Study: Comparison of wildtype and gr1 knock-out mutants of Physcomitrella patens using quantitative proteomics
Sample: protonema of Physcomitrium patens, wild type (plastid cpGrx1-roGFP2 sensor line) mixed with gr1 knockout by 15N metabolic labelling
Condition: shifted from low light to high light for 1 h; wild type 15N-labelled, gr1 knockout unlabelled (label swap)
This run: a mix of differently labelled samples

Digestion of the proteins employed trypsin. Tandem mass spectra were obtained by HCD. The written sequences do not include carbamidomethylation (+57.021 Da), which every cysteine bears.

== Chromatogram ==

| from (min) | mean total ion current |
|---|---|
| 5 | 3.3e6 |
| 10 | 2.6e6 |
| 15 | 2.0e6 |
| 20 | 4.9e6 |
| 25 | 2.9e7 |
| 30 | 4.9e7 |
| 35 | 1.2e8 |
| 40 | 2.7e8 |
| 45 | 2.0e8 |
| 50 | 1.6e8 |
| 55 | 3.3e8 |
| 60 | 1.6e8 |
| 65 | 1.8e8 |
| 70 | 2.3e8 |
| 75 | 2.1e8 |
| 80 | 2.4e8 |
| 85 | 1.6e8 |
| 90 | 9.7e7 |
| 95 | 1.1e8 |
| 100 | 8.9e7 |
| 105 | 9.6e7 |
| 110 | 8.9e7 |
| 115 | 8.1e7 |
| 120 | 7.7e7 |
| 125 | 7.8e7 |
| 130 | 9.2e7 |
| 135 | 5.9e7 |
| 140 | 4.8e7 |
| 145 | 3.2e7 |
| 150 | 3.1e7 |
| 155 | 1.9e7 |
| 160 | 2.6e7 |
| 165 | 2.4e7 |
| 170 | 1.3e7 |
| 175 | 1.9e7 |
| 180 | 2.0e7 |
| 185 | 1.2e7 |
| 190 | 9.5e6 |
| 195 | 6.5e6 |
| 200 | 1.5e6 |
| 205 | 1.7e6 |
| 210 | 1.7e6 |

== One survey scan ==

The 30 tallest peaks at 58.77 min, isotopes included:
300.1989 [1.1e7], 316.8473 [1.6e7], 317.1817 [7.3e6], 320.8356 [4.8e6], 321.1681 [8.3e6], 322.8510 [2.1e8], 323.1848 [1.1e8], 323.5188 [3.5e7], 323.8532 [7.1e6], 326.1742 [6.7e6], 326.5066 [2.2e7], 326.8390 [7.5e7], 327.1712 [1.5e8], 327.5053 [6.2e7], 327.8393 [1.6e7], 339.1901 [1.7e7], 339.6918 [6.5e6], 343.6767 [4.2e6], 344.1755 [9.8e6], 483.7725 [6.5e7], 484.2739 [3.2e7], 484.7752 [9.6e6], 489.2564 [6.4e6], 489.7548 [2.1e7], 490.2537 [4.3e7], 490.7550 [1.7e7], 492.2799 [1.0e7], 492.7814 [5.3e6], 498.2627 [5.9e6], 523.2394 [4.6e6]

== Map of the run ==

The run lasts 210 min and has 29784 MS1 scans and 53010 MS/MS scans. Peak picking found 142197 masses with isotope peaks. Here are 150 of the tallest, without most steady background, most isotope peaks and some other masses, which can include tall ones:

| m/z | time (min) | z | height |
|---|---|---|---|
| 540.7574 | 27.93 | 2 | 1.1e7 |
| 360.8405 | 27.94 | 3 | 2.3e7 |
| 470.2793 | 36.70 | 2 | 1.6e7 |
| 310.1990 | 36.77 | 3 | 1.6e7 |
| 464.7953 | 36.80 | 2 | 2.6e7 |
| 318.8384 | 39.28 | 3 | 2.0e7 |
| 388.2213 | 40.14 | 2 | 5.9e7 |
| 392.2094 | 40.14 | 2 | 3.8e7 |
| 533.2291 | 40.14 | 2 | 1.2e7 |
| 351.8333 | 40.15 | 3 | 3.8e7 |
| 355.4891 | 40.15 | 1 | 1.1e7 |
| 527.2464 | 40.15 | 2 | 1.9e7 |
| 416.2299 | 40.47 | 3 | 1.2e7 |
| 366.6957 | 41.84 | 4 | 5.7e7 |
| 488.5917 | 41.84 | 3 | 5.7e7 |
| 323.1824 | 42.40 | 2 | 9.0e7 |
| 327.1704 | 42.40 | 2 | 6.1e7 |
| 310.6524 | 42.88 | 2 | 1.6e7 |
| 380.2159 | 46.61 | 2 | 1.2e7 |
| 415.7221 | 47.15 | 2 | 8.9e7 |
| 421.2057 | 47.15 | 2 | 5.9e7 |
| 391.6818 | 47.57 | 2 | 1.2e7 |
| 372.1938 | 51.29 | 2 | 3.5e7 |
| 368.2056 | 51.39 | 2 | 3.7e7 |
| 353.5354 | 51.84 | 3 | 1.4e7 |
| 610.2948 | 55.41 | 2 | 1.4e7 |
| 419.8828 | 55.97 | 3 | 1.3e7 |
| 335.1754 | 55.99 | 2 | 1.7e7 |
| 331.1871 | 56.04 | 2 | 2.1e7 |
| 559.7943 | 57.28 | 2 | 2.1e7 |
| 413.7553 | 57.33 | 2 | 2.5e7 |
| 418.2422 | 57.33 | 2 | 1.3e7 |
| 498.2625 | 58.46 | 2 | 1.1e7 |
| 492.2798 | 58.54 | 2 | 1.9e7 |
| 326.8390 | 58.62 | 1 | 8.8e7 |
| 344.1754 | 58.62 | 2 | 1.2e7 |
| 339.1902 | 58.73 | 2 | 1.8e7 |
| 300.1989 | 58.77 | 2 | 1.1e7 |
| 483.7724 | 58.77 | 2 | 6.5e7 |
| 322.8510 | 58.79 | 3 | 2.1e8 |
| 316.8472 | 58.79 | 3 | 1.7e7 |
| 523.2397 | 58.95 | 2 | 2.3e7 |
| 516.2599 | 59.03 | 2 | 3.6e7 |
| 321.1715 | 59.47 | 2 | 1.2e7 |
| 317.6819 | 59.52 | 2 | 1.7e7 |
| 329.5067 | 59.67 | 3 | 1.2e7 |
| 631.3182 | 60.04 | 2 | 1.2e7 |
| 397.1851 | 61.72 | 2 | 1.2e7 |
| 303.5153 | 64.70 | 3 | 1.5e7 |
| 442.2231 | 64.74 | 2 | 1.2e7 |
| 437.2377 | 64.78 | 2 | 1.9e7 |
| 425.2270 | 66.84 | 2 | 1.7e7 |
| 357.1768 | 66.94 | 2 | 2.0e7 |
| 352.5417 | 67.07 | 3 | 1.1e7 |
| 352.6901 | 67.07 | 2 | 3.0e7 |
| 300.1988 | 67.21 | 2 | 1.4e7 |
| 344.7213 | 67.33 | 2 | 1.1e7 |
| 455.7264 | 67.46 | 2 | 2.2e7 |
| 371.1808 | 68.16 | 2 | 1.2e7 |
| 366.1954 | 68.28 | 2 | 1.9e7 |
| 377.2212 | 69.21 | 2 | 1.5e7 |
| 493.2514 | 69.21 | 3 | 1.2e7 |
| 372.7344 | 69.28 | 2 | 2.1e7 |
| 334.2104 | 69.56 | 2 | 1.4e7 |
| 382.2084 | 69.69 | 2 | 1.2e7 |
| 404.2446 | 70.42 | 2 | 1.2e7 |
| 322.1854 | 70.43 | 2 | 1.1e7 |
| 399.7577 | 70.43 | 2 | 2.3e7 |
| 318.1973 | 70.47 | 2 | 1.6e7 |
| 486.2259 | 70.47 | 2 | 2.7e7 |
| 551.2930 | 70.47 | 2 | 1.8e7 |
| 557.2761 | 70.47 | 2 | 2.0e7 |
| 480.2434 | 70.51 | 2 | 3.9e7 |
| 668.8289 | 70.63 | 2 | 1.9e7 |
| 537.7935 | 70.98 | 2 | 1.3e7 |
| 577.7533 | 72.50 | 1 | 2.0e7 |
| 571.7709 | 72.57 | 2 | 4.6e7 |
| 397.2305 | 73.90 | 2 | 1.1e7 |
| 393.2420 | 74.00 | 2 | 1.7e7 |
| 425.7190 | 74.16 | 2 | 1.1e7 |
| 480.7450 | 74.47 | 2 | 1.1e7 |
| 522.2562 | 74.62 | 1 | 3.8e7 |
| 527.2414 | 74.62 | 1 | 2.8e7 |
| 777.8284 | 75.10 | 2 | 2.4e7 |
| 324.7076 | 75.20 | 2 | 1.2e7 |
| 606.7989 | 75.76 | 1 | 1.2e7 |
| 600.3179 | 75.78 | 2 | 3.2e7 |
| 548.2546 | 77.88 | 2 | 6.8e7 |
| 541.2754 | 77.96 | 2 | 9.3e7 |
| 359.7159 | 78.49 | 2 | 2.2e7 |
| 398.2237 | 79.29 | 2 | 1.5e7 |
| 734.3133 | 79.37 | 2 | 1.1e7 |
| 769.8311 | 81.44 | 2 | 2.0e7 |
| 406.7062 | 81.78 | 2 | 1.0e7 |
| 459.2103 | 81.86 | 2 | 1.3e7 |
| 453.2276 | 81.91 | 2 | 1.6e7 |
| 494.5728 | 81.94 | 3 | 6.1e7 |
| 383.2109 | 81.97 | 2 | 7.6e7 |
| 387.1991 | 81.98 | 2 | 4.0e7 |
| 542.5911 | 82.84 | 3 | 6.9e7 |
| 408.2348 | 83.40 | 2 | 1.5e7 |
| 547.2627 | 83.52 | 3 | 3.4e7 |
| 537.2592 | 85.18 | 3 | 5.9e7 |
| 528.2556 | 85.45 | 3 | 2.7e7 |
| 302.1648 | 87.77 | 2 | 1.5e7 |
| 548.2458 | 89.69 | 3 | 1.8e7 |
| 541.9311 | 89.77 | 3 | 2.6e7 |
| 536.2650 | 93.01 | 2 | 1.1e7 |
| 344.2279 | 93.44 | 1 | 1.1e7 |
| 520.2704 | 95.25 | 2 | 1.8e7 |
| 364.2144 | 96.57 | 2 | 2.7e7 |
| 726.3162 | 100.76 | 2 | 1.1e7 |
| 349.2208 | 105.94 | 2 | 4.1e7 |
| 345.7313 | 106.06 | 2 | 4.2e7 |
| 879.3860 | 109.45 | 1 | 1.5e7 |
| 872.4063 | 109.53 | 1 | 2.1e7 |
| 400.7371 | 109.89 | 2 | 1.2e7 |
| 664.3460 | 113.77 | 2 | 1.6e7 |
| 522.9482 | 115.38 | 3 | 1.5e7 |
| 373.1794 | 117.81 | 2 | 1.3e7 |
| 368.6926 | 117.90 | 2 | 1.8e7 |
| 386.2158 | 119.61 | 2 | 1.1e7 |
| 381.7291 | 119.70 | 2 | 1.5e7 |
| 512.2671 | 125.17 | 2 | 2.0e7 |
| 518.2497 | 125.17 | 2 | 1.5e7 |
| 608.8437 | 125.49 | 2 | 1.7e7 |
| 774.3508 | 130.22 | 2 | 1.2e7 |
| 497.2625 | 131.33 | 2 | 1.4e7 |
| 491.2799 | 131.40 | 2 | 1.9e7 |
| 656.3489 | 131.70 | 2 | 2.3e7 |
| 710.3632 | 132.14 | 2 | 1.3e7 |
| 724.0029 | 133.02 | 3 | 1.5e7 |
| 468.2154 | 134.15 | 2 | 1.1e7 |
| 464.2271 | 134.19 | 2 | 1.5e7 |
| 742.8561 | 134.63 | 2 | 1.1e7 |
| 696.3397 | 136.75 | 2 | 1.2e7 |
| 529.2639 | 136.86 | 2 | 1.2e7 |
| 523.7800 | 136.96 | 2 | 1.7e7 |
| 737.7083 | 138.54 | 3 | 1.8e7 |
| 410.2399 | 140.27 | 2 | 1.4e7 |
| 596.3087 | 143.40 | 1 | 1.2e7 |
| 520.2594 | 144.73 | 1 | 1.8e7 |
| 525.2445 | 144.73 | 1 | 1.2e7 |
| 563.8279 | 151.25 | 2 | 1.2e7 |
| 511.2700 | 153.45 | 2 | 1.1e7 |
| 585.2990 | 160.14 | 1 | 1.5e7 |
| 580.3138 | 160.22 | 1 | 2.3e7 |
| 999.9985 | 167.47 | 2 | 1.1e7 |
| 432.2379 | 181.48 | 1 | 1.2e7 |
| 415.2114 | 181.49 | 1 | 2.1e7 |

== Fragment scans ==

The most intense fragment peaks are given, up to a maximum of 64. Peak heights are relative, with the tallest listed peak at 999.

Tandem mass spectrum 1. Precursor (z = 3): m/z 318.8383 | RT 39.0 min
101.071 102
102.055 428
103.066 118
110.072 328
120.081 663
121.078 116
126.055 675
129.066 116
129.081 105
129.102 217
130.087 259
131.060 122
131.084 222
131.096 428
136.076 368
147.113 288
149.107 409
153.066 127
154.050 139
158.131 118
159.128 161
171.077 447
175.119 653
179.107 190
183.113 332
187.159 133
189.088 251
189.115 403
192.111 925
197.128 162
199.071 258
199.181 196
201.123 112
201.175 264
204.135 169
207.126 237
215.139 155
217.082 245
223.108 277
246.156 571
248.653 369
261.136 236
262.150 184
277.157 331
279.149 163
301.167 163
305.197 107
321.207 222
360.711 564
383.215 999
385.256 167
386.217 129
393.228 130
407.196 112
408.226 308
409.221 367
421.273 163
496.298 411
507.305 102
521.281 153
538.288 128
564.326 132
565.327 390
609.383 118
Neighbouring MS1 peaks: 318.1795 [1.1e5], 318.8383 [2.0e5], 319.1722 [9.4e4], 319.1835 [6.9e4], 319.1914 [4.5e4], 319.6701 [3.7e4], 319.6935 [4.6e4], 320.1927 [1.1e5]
Suggested sequence: ESELIHAR (firm)
From: Chlorophyll a-b binding protein, chloroplastic (LOC112290678, A0A2K1JLZ3)
Marked peaks:
383.215	y_3
192.111	y_3(2+)
175.119	y_1
246.156	y_2
360.711	y_6-H2O(2+)
102.055	a_1
496.298	y_4
248.653	y_4(2+)
110.072	Imm-H
199.071	b_2-H2O
189.088	a_2
217.082	b_2
609.383	y_5
305.197	y_5(2+)

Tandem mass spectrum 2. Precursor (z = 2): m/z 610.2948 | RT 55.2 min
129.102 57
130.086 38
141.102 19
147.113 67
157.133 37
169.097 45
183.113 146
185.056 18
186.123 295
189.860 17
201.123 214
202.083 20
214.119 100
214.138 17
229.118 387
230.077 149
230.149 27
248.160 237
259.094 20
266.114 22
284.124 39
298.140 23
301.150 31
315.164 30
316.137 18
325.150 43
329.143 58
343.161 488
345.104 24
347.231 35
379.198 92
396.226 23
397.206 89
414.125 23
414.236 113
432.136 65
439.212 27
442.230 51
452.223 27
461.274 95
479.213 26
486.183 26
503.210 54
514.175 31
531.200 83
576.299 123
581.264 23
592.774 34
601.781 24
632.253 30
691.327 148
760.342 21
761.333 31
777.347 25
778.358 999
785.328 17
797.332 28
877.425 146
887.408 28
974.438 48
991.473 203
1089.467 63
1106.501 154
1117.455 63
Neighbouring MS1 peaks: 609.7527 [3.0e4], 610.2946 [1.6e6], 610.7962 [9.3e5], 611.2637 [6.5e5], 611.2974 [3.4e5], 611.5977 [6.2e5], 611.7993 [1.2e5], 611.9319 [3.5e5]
Suggested sequence: LDNVSDDNVTK (firm)
From: Ribulose bisphosphate carboxylase/oxygenase activase, chloroplastic (LOC112286590, A9TBP0)
Marked peaks:
778.358	y_7
343.161	b_3
229.118	b_2
186.123	internal NV-CO
248.160	y_2
201.123	a_2
991.473	y_9
1106.501	y_10
230.077	internal DN
691.327	y_6
877.425	y_8
576.299	y_5
414.236	a_4
214.119	internal NV
461.274	y_4
147.113	y_1
432.136	internal SDDN
1089.467	y_10-NH3
329.143	internal DNV
129.102	y_1-H2O
442.230	b_4
974.438	y_9-NH3
325.150	b_3-H2O
130.086	y_1-NH3
347.231	y_3
301.150	internal NVS
761.333	y_7-NH3
315.164	a_3
230.149	y_2-H2O
439.212	y_8(2+)
345.104	internal DDN
601.781	precursor-NH3(2+)
760.342	y_7-H2O
202.083	internal DN-CO

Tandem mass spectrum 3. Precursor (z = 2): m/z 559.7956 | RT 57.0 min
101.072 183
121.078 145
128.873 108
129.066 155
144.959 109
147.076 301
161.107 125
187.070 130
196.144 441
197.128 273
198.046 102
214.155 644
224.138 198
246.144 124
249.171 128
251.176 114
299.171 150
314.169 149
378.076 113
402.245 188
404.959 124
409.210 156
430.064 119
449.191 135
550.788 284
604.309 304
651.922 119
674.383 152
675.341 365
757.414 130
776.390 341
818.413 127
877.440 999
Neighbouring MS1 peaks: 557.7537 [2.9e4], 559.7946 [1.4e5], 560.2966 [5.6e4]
Suggested sequence: QITTASDNLR (firm)
From: Uncharacterized protein (LOC112291799, A0A2K1JIX3)
Marked peaks:
877.440	y_8
214.155	a_2
675.341	y_6
776.390	y_7
604.309	y_5
550.788	precursor-H2O(2+)
224.138	b_2-H2O
402.245	y_3
101.072	a_1

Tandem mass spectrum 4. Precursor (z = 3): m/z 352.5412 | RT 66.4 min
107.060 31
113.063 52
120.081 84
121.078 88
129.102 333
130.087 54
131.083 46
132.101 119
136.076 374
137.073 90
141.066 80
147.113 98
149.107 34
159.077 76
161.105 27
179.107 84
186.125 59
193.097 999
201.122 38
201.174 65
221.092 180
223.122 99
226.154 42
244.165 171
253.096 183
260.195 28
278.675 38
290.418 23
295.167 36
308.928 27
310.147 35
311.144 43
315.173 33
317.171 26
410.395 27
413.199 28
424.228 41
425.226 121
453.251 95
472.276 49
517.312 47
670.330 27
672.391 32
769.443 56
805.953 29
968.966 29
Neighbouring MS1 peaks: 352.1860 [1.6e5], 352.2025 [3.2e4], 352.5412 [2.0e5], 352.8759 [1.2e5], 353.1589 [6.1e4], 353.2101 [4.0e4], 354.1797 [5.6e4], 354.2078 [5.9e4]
Suggested sequence: TGKPSLDLPK (firm)
From: Photosystem II CP47 reaction center protein (psbB, Q6YXM8)
Marked peaks:
129.102	y_1-H2O
244.165	y_2
147.113	y_1
141.066	b_2-H2O
159.077	b_2
769.443	y_7
130.087	y_1-NH3
472.276	y_4
131.083	a_2
226.154	y_2-H2O
672.391	y_6

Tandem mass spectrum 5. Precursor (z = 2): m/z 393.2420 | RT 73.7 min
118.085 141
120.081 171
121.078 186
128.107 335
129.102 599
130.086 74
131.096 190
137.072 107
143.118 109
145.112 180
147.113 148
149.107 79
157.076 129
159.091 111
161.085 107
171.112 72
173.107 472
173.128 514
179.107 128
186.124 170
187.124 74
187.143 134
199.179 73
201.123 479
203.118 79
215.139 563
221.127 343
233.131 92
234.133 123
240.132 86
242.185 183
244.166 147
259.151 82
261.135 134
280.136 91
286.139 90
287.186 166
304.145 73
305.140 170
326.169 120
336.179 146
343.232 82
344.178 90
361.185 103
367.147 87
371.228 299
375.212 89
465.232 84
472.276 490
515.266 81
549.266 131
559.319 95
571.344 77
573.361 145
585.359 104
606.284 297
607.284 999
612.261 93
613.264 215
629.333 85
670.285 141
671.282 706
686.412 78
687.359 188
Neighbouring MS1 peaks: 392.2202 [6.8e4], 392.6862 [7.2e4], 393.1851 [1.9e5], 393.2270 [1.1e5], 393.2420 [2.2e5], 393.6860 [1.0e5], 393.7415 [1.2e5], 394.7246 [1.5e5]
Suggested sequence: VTLKEPV (firm)
From: Chlorophyll a-b binding protein, chloroplastic (LOC112296073, A0A2K1IZ77)
Marked peaks:
215.139	y_2
173.128	a_2
472.276	y_4
201.123	b_2
371.228	internal LKE
118.085	y_1
326.169	y_3-H2O
585.359	y_5
344.178	y_3
343.232	internal TLK
686.412	y_6
571.344	b_5

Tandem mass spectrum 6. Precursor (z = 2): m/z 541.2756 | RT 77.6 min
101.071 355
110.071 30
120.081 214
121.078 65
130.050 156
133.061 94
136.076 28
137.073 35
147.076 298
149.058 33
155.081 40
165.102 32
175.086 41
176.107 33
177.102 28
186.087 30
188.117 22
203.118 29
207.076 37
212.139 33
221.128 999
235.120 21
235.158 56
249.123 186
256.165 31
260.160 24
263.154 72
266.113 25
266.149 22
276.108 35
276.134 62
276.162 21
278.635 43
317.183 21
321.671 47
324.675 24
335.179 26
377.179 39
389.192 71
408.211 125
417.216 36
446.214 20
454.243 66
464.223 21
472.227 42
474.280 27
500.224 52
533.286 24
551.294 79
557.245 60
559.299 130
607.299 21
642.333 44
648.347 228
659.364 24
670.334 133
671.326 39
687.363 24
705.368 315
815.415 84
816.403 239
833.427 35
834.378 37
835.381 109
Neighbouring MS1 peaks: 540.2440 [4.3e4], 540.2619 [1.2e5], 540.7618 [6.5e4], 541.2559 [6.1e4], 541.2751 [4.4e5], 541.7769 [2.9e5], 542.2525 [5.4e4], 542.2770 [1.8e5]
Suggested sequence: TFQGPPHGIQ (firm)
From: Ribulose bisphosphate carboxylase large chain (rbcL, P34915)
Marked peaks:
221.128	a_2
101.071	Imm-Q
705.368	y_7
147.076	y_1
816.403	y_8-NH3
648.347	y_6
120.081	Imm-F
249.123	b_2
130.050	y_1-NH3
551.294	y_5
389.192	internal GPPH
454.243	y_4
276.134	internal FQ
155.081	internal GP
377.179	b_3
417.216	y_8(2+)
833.427	y_8
186.087	internal QG
110.071	Imm-H
260.160	y_2
324.675	y_6(2+)
235.120	internal PH
317.183	y_3

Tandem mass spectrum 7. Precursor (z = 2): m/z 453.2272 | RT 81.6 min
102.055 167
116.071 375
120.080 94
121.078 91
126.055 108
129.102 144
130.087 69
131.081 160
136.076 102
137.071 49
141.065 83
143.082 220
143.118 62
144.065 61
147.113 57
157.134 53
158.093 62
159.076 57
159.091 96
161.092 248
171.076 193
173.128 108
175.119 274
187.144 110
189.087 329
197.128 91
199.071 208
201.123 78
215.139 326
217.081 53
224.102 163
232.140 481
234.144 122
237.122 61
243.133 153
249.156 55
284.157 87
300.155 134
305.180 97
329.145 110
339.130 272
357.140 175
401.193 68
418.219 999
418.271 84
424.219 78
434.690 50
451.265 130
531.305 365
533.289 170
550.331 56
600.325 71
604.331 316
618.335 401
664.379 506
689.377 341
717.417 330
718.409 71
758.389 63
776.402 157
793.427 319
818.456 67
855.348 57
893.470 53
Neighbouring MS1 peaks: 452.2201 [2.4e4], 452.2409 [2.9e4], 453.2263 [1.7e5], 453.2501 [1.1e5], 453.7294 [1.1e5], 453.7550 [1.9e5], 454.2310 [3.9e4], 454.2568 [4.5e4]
Suggested sequence: ESASLWGR (firm)
From: Photosystem II protein D1 (psbA, Q6YXN7)
Marked peaks:
418.219	y_3
232.140	y_2
618.335	y_5
531.305	y_4
689.377	y_6
189.087	a_2
175.119	y_1
199.071	b_2-H2O
357.140	b_4-H2O
102.055	a_1
776.402	y_7
159.091	Imm-W
600.325	y_5-H2O
401.193	y_3-NH3
758.389	y_7-H2O
158.093	y_1-NH3
217.081	b_2

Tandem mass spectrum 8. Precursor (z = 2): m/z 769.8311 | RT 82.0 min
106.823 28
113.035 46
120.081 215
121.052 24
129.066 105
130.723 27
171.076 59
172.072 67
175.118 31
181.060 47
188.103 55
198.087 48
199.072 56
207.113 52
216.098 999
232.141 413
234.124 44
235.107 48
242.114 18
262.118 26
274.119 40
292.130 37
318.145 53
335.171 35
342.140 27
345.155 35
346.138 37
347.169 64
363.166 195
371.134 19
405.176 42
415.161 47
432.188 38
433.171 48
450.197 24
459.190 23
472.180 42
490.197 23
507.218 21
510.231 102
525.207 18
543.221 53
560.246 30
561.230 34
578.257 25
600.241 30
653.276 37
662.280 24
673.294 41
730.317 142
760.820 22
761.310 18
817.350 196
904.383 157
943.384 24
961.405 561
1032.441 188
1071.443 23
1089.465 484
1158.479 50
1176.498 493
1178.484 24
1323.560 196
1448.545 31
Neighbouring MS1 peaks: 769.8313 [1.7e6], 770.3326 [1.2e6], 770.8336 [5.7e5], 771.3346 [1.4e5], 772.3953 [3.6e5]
Suggested sequence: TNFSGAGSSGYYDGR (firm)
From: Ribulose bisphosphate carboxylase small subunit (Q9SXH1)
Marked peaks:
216.098	b_2
961.405	y_9
1176.498	y_12
1089.465	y_11
232.141	y_2
120.081	Imm-F
817.350	y_7
1323.560	y_13
363.166	b_3
1032.441	y_10
904.383	y_8
730.317	y_6
129.066	internal GA
510.231	y_4
347.169	y_3
199.072	b_2-NH3
188.103	a_2
207.113	internal FS-CO
1158.479	y_12-H2O
235.107	internal FS
433.171	b_4-NH3
198.087	b_2-H2O
234.124	internal NF-CO
673.294	y_5
274.119	internal FSG-H2O
432.188	b_4-H2O
292.130	internal FSG
346.138	b_3-NH3
653.276	y_13-H2O(2+)
335.171	a_3
345.155	b_3-H2O
561.230	b_6-NH3
175.118	y_1
560.246	b_6-H2O
262.118	internal NF
578.257	b_6
943.384	y_9-H2O
450.197	b_4
662.280	y_13(2+)
490.197	b_5-NH3
1071.443	y_11-H2O
760.820	precursor-H2O(2+)
507.218	b_5
761.310	precursor-NH3(2+)

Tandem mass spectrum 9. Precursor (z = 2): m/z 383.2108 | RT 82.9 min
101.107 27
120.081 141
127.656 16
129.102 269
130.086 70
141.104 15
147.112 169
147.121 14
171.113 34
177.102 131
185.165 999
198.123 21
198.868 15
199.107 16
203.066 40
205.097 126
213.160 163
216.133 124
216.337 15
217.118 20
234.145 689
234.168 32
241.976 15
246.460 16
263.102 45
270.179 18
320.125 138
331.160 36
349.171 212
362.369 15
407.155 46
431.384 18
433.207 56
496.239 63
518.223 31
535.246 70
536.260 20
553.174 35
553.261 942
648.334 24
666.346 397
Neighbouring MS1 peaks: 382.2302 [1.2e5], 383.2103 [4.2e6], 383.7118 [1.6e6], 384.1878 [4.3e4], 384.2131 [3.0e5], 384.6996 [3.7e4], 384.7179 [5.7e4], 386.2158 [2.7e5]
Suggested sequence: VLGFDSK (firm)
From: Ribulose bisphosphate carboxylase small subunit, chloroplastic (LOC112290816, A0A2K1JM50)
Marked peaks:
185.165	a_2
553.261	y_5
234.145	y_2
666.346	y_6
129.102	y_1-H2O
349.171	y_3
147.112	y_1
213.160	b_2
120.081	Imm-F
320.125	internal GFD
177.102	internal GF-CO
205.097	internal GF
216.133	y_2-H2O
535.246	y_5-H2O
130.086	y_1-NH3
496.239	y_4
433.207	internal LGFD
407.155	internal GFDS
263.102	internal FD
203.066	internal DS
331.160	y_3-H2O
171.113	internal LG
101.107	Imm-K
648.334	y_6-H2O
217.118	y_2-NH3
270.179	b_3

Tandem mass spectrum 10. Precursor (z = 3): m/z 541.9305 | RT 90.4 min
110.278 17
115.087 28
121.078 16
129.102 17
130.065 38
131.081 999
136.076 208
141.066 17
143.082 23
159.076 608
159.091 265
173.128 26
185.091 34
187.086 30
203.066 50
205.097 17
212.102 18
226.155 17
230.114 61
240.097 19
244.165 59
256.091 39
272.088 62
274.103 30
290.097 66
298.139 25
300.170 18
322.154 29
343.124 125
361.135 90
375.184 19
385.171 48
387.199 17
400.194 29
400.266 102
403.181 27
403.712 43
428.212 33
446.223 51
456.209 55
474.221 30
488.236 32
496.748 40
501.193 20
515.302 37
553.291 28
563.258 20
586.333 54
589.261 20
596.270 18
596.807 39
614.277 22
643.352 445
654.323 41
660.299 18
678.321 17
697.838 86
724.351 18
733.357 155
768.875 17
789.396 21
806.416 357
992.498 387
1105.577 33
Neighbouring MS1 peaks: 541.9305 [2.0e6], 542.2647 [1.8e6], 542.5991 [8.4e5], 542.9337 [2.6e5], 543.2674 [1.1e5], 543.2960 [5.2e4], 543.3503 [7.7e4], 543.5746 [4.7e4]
Suggested sequence: SAASDSIWYGADRPK (firm)
From: a variant or close relative of Chlorophyll a-b binding protein, chloroplastic (PHYPADRAFT_124625, P20866)
Marked peaks:
131.081	a_2
159.076	b_2
643.352	y_6
992.498	y_8
806.416	y_7
159.091	Imm-W
136.076	Imm-Y
733.357	y_13(2+)
400.266	y_3
361.135	internal ASDS
697.838	y_12(2+)
290.097	internal SDS
272.088	internal SDS-H2O
230.114	b_3
244.165	y_2
586.333	y_5
203.066	internal SD
403.712	y_7(2+)
654.323	y_11(2+)
496.748	y_8(2+)
596.807	y_10(2+)
256.091	internal ASD-H2O
1105.577	y_9
488.236	y_8-NH3(2+)
274.103	internal ASD
400.194	internal GADR
553.291	y_9(2+)
115.087	internal AA-CO
403.181	internal SDSI
143.082	internal AA
614.277	b_7-H2O
789.396	y_7-NH3
501.193	b_6-H2O
724.351	y_13-H2O(2+)
212.102	b_3-H2O
300.170	internal IW
129.102	y_1-H2O
768.875	y_14(2+)
141.066	b_2-H2O
226.155	y_2-H2O

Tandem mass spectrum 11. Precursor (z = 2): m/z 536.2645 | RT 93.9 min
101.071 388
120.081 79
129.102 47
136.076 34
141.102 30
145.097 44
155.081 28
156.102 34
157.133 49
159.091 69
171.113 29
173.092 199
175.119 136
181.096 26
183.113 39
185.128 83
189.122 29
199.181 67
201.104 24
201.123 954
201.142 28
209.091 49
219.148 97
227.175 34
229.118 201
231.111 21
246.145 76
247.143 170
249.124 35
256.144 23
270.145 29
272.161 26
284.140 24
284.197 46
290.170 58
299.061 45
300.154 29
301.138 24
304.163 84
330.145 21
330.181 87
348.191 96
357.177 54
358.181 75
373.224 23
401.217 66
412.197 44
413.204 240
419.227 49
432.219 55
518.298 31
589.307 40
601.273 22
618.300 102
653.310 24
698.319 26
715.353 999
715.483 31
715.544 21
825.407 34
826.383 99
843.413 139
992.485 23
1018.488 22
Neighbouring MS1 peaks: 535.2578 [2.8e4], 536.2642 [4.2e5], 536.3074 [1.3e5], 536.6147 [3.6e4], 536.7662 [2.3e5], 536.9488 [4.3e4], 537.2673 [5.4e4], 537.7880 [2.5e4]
Suggested sequence: DIQPWQER (firm)
From: Photosystem II CP43 reaction center protein (psbC, Q6YXN9)
Marked peaks:
715.353	y_5
201.123	a_2
101.071	Imm-Q
413.204	y_6-H2O(2+)
229.118	b_2
843.413	y_6
175.119	y_1
618.300	y_4
826.383	y_6-NH3
304.163	y_2
358.181	y_5(2+)
159.091	Imm-W
432.219	y_3
357.177	b_3
412.197	internal QPW
825.407	y_6-H2O
698.319	y_5-NH3
301.138	y_4-NH3(2+)
284.140	internal PW
256.144	internal PW-CO
601.273	y_4-NH3

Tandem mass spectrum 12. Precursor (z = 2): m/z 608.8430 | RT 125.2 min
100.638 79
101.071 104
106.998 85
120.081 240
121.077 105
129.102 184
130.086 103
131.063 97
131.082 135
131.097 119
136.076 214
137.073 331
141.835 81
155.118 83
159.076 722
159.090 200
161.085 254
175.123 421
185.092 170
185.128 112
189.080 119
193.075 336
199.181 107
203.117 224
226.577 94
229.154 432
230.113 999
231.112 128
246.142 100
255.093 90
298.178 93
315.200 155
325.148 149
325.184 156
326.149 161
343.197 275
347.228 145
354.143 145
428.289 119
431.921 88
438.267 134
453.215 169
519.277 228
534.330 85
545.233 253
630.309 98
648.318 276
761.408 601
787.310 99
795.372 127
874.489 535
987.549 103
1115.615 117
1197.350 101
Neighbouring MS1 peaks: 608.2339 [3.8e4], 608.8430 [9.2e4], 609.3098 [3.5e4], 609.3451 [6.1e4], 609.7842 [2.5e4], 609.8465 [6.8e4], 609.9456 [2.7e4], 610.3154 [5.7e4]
Suggested sequence: TGALLLEGDSIK (firm)
From: Chlorophyll a-b binding protein, chloroplastic (LOC112281732, A0A2K1KQ91)
Marked peaks:
230.113	b_3
159.076	b_2
761.408	y_7
874.489	y_8
648.318	y_6
343.197	b_4
519.277	y_5
129.102	y_1-H2O
325.184	b_4-H2O
315.200	a_4
347.228	y_3
131.082	a_2
438.267	b_5-H2O
185.128	internal AL
130.086	y_1-NH3
630.309	y_6-H2O

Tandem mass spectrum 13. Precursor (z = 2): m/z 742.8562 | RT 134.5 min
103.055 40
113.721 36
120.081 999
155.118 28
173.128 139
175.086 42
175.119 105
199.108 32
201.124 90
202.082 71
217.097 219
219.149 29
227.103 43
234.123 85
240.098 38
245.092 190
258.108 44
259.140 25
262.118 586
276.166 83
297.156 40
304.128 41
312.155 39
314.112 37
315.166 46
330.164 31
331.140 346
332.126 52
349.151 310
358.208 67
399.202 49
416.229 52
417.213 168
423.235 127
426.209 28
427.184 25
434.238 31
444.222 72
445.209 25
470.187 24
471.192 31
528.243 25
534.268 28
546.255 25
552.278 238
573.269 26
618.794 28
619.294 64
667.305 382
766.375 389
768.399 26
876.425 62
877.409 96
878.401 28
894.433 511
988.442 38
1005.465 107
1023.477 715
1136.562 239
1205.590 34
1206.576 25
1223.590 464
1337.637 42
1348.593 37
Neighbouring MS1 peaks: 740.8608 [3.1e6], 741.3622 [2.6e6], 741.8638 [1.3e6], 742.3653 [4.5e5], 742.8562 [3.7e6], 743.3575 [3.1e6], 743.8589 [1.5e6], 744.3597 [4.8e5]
Suggested sequence: FNSLEQVDEFTR (firm)
From: Cytochrome b559 subunit alpha (psbE, Q6YXL9)
Marked peaks:
120.081	Imm-F
1023.477	y_8
262.118	b_2
894.433	y_7
1223.590	y_10
766.375	y_6
667.305	y_5
331.140	b_3-H2O
349.151	b_3
1136.562	y_9
552.278	y_4
245.092	b_2-NH3
173.128	internal SL-CO
423.235	y_3
1005.465	y_8-H2O
175.119	y_1
877.409	y_7-NH3
201.124	internal SL
234.123	a_2
276.166	y_2
444.222	b_4-H2O
202.082	internal NS
876.425	y_7-H2O
332.126	b_3-NH3
315.166	internal NSL
258.108	internal EQ
1337.637	y_11
297.156	internal NSL-H2O
312.155	internal SLE-H2O
240.098	internal EQ-H2O
1205.590	y_10-H2O
330.164	internal SLE
534.268	y_4-H2O
573.269	b_5-H2O
445.209	b_4-NH3
1206.576	y_10-NH3
259.140	y_2-NH3

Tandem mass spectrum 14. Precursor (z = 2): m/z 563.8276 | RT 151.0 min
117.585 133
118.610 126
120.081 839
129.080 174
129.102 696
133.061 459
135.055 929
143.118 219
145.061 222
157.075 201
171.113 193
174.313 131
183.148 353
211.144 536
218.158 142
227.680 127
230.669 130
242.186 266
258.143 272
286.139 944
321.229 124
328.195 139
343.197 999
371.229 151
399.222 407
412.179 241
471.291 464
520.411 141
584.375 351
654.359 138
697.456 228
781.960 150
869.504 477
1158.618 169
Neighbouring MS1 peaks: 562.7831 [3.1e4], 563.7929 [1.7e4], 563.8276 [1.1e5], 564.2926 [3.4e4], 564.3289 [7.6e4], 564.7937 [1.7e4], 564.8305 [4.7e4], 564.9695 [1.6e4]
Suggested sequence: SGLGDILKPLN (firm)
From: Photosystem II reaction center protein H (psbH, Q6YXN1)
Marked peaks:
343.197	y_3
286.139	internal LGD
869.504	y_8
471.291	y_4
133.061	y_1
399.222	internal LGDI
584.375	y_5
258.143	b_3
412.179	b_5-H2O
697.456	y_6
145.061	b_2

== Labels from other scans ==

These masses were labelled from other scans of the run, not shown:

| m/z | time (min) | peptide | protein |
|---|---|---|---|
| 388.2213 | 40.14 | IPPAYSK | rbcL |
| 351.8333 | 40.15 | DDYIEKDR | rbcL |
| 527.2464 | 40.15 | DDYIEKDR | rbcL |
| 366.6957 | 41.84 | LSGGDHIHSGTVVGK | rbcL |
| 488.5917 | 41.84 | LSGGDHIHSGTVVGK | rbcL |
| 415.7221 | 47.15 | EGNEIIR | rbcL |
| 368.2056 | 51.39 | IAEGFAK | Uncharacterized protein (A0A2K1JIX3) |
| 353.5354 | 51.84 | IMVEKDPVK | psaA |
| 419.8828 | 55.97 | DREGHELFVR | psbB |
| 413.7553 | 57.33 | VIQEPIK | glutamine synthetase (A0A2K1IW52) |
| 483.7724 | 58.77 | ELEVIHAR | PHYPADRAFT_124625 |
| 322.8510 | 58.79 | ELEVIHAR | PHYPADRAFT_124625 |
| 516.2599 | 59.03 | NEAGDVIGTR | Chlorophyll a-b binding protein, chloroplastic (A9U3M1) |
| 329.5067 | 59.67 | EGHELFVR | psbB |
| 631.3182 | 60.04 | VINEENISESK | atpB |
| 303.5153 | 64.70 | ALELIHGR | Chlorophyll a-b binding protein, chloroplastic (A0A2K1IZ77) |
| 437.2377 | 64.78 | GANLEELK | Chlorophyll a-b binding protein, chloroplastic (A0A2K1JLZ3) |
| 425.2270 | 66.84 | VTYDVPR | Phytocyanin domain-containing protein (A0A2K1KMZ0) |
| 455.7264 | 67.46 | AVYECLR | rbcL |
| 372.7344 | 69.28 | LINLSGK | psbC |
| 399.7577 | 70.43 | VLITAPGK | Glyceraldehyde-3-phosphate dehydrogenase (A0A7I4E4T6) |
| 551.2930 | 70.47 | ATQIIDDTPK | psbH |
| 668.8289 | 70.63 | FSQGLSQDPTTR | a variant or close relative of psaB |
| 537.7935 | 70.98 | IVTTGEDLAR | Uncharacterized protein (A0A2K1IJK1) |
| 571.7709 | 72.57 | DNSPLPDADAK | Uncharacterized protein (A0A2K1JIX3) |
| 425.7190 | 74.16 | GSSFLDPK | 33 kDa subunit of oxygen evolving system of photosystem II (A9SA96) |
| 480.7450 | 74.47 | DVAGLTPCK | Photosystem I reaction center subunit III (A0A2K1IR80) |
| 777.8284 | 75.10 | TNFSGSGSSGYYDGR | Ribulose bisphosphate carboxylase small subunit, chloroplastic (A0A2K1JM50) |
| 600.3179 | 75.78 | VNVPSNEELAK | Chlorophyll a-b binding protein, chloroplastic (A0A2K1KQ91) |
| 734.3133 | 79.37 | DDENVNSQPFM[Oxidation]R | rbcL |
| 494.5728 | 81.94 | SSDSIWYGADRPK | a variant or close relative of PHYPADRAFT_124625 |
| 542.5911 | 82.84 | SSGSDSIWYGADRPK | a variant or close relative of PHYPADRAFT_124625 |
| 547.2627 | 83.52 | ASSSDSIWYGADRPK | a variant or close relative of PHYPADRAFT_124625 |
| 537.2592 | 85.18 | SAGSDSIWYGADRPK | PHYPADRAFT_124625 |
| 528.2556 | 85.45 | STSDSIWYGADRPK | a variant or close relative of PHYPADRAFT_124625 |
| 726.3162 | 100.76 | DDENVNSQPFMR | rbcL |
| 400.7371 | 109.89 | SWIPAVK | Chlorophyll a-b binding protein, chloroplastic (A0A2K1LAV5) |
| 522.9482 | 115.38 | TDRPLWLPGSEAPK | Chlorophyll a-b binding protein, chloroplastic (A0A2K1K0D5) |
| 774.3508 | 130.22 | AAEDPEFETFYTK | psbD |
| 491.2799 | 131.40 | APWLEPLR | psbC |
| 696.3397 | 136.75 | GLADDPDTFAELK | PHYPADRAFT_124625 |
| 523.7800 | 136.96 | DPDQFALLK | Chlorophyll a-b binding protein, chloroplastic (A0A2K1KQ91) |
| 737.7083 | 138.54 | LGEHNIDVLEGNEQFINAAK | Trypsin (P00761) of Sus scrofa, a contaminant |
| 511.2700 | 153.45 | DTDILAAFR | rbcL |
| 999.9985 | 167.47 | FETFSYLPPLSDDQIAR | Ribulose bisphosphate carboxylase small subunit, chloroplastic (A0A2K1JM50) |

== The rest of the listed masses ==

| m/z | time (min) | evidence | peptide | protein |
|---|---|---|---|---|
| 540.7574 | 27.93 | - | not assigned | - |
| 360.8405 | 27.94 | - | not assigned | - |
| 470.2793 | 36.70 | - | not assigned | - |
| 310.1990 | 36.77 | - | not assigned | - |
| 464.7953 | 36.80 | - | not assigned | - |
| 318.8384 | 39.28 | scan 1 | ESELIHAR | Chlorophyll a-b binding protein, chloroplastic (A0A2K1JLZ3) |
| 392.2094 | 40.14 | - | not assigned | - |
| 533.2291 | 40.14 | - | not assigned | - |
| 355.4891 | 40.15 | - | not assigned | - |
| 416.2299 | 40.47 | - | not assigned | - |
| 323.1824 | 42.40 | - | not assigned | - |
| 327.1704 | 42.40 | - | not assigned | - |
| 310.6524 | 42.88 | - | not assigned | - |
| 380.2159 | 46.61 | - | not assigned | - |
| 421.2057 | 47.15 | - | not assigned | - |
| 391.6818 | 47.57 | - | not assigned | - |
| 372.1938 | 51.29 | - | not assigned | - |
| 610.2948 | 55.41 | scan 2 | LDNVSDDNVTK | Ribulose bisphosphate carboxylase/oxygenase activase, chloroplastic (A9TBP0) |
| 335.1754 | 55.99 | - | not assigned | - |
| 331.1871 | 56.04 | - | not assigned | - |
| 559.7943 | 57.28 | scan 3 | QITTASDNLR | Uncharacterized protein (A0A2K1JIX3) |
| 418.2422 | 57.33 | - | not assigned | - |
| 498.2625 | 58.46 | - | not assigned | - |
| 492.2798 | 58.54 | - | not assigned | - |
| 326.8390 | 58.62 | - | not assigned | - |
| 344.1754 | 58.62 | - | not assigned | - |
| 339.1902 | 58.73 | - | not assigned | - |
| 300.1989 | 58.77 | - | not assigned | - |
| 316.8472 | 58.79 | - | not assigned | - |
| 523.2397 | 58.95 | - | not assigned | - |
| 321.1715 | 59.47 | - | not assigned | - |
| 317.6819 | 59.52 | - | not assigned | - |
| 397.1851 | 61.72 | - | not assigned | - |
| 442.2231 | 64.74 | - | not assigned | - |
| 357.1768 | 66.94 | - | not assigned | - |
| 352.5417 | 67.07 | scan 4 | TGKPSLDLPK | psbB |
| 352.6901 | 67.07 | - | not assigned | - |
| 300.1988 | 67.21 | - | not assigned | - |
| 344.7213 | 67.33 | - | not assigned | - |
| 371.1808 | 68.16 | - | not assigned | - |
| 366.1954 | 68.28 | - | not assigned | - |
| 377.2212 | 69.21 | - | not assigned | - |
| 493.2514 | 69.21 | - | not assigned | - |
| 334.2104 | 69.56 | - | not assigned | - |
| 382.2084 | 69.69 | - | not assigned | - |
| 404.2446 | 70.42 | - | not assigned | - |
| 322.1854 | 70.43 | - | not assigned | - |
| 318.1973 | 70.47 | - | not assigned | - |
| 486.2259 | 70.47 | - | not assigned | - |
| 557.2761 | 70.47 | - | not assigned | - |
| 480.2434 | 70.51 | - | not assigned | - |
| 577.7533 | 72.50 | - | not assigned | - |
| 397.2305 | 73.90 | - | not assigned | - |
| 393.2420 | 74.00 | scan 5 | VTLKEPV | Chlorophyll a-b binding protein, chloroplastic (A0A2K1IZ77) |
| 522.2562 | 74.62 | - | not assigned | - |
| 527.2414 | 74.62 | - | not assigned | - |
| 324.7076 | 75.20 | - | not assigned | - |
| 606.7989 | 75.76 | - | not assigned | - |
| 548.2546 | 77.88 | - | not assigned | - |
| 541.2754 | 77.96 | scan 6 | TFQGPPHGIQ | rbcL |
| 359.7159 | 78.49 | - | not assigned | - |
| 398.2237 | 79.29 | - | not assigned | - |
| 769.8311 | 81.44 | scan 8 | TNFSGAGSSGYYDGR | Ribulose bisphosphate carboxylase small subunit (Q9SXH1) |
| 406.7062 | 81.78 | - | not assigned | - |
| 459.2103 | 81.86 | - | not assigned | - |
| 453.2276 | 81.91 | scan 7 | ESASLWGR | psbA |
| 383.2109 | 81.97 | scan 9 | VLGFDSK | Ribulose bisphosphate carboxylase small subunit, chloroplastic (A0A2K1JM50) |
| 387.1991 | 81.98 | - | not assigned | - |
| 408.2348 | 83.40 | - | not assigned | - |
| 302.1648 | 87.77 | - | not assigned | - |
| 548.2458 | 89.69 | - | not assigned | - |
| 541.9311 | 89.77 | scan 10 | SAASDSIWYGADRPK | a variant or close relative of PHYPADRAFT_124625 |
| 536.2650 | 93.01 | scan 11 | DIQPWQER | psbC |
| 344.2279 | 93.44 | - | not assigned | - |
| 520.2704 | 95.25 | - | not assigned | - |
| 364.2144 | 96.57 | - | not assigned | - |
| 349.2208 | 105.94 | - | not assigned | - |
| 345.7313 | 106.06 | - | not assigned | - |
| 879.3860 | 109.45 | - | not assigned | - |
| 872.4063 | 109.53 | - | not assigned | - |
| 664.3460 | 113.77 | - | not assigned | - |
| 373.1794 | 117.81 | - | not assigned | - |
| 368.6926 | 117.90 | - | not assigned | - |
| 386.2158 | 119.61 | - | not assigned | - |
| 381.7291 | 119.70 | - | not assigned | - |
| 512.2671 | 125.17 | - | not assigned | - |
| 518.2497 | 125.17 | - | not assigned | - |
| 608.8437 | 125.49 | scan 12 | TGALLLEGDSIK | Chlorophyll a-b binding protein, chloroplastic (A0A2K1KQ91) |
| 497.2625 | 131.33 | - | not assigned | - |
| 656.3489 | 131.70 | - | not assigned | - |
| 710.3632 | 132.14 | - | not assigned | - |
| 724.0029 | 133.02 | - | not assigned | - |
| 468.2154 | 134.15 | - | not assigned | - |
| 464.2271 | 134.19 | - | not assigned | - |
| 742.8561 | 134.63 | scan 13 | FNSLEQVDEFTR | psbE |
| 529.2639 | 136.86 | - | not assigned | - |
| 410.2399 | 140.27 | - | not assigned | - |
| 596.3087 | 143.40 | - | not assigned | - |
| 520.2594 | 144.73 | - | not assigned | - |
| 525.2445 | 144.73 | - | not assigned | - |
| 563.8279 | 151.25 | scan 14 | SGLGDILKPLN | psbH |
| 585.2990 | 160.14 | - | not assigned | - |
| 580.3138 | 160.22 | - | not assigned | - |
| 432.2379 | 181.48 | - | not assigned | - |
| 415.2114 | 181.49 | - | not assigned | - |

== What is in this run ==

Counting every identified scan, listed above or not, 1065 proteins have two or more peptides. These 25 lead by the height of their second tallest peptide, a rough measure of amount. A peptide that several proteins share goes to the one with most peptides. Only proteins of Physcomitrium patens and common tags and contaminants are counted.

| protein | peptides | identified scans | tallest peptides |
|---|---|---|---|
| Ribulose bisphosphate carboxylase large chain (rbcL, P34915) | 46 | 106 | 9.3e7 8.9e7 5.9e7 |
| Chlorophyll a-b binding protein, chloroplastic (PHYPADRAFT_124625, P20866) | 48 | 98 | 2.1e8 6.9e7 6.1e7 |
| Uncharacterized protein (LOC112291799, A0A2K1JIX3) | 13 | 21 | 4.6e7 3.7e7 2.1e7 |
| Ribulose bisphosphate carboxylase small subunit, chloroplastic (LOC112290816, A0A2K1JM50) | 11 | 38 | 7.6e7 2.4e7 1.1e7 |
| Photosystem II CP43 reaction center protein (psbC, Q6YXN9) | 14 | 22 | 2.1e7 1.9e7 1.1e7 |
| Chlorophyll a-b binding protein, chloroplastic (LOC112290678, A0A2K1JLZ3) | 10 | 17 | 2.0e7 1.9e7 5.7e6 |
| Chlorophyll a-b binding protein, chloroplastic (LOC112281732, A0A2K1KQ91) | 14 | 24 | 3.2e7 1.7e7 1.7e7 |
| Chlorophyll a-b binding protein, chloroplastic (LOC112296073, A0A2K1IZ77) | 9 | 22 | 1.7e7 1.5e7 9.3e6 |
| Photosystem II protein D1 (psbA, Q6YXN7) | 7 | 17 | 1.6e7 1.4e7 9.4e6 |
| Photosystem II CP47 reaction center protein (psbB, Q6YXM8) | 21 | 33 | 1.3e7 1.2e7 1.1e7 |
| Photosystem II reaction center protein H (psbH, Q6YXN1) | 4 | 8 | 1.8e7 1.2e7 4.9e5 |
| Ribulose bisphosphate carboxylase small subunit (Q9SXH1) | 10 | 19 | 2.0e7 1.0e7 2.7e6 |
| Photosystem I P700 chlorophyll a apoprotein A2 (psaB, Q8MFA2) | 4 | 8 | 1.9e7 9.8e6 4.3e5 |
| Glyceraldehyde-3-phosphate dehydrogenase (LOC112284729, A0A7I4E4T6) | 36 | 53 | 2.3e7 9.7e6 8.6e6 |
| Cytochrome b559 subunit alpha (psbE, Q6YXL9) | 6 | 10 | 1.1e7 9.6e6 1.9e6 |
| Chlorophyll a-b binding protein, chloroplastic (LOC112288524, A0A2K1LAV5) | 6 | 11 | 1.2e7 9.4e6 1.5e6 |
| Uncharacterized protein (LOC112282949, A9S1E8) | 10 | 16 | 9.6e6 8.6e6 4.8e6 |
| ATP synthase subunit alpha, chloroplastic (atpA, Q6YXK3) | 27 | 35 | 9.4e6 8.5e6 7.1e6 |
| Carbonic anhydrase (LOC112286940, A0A7I4BP56) | 13 | 29 | 9.0e6 7.9e6 3.3e6 |
| Photosystem I reaction center subunit III (LOC112274119, A0A2K1IR80) | 8 | 9 | 1.1e7 7.8e6 3.1e6 |
| Fructose-bisphosphate aldolase (LOC112274252, A0A2K1IRE6) | 19 | 33 | 1.0e7 7.3e6 6.3e6 |
| Lipoxygenase (LOC112292633, A9U1H4) | 40 | 60 | 8.1e6 7.0e6 7.0e6 |
| Elongation factor 1-alpha (LOC112288692, A9SA16) | 20 | 26 | 1.7e7 6.9e6 4.4e6 |
| Lipoxygenase (LOC112292817, A4ZFY7) | 59 | 80 | 8.9e6 6.6e6 6.2e6 |
| Photosystem I reaction center subunit II, chloroplastic (LOC112293225, A9REG3) | 18 | 28 | 8.5e6 6.6e6 4.3e6 |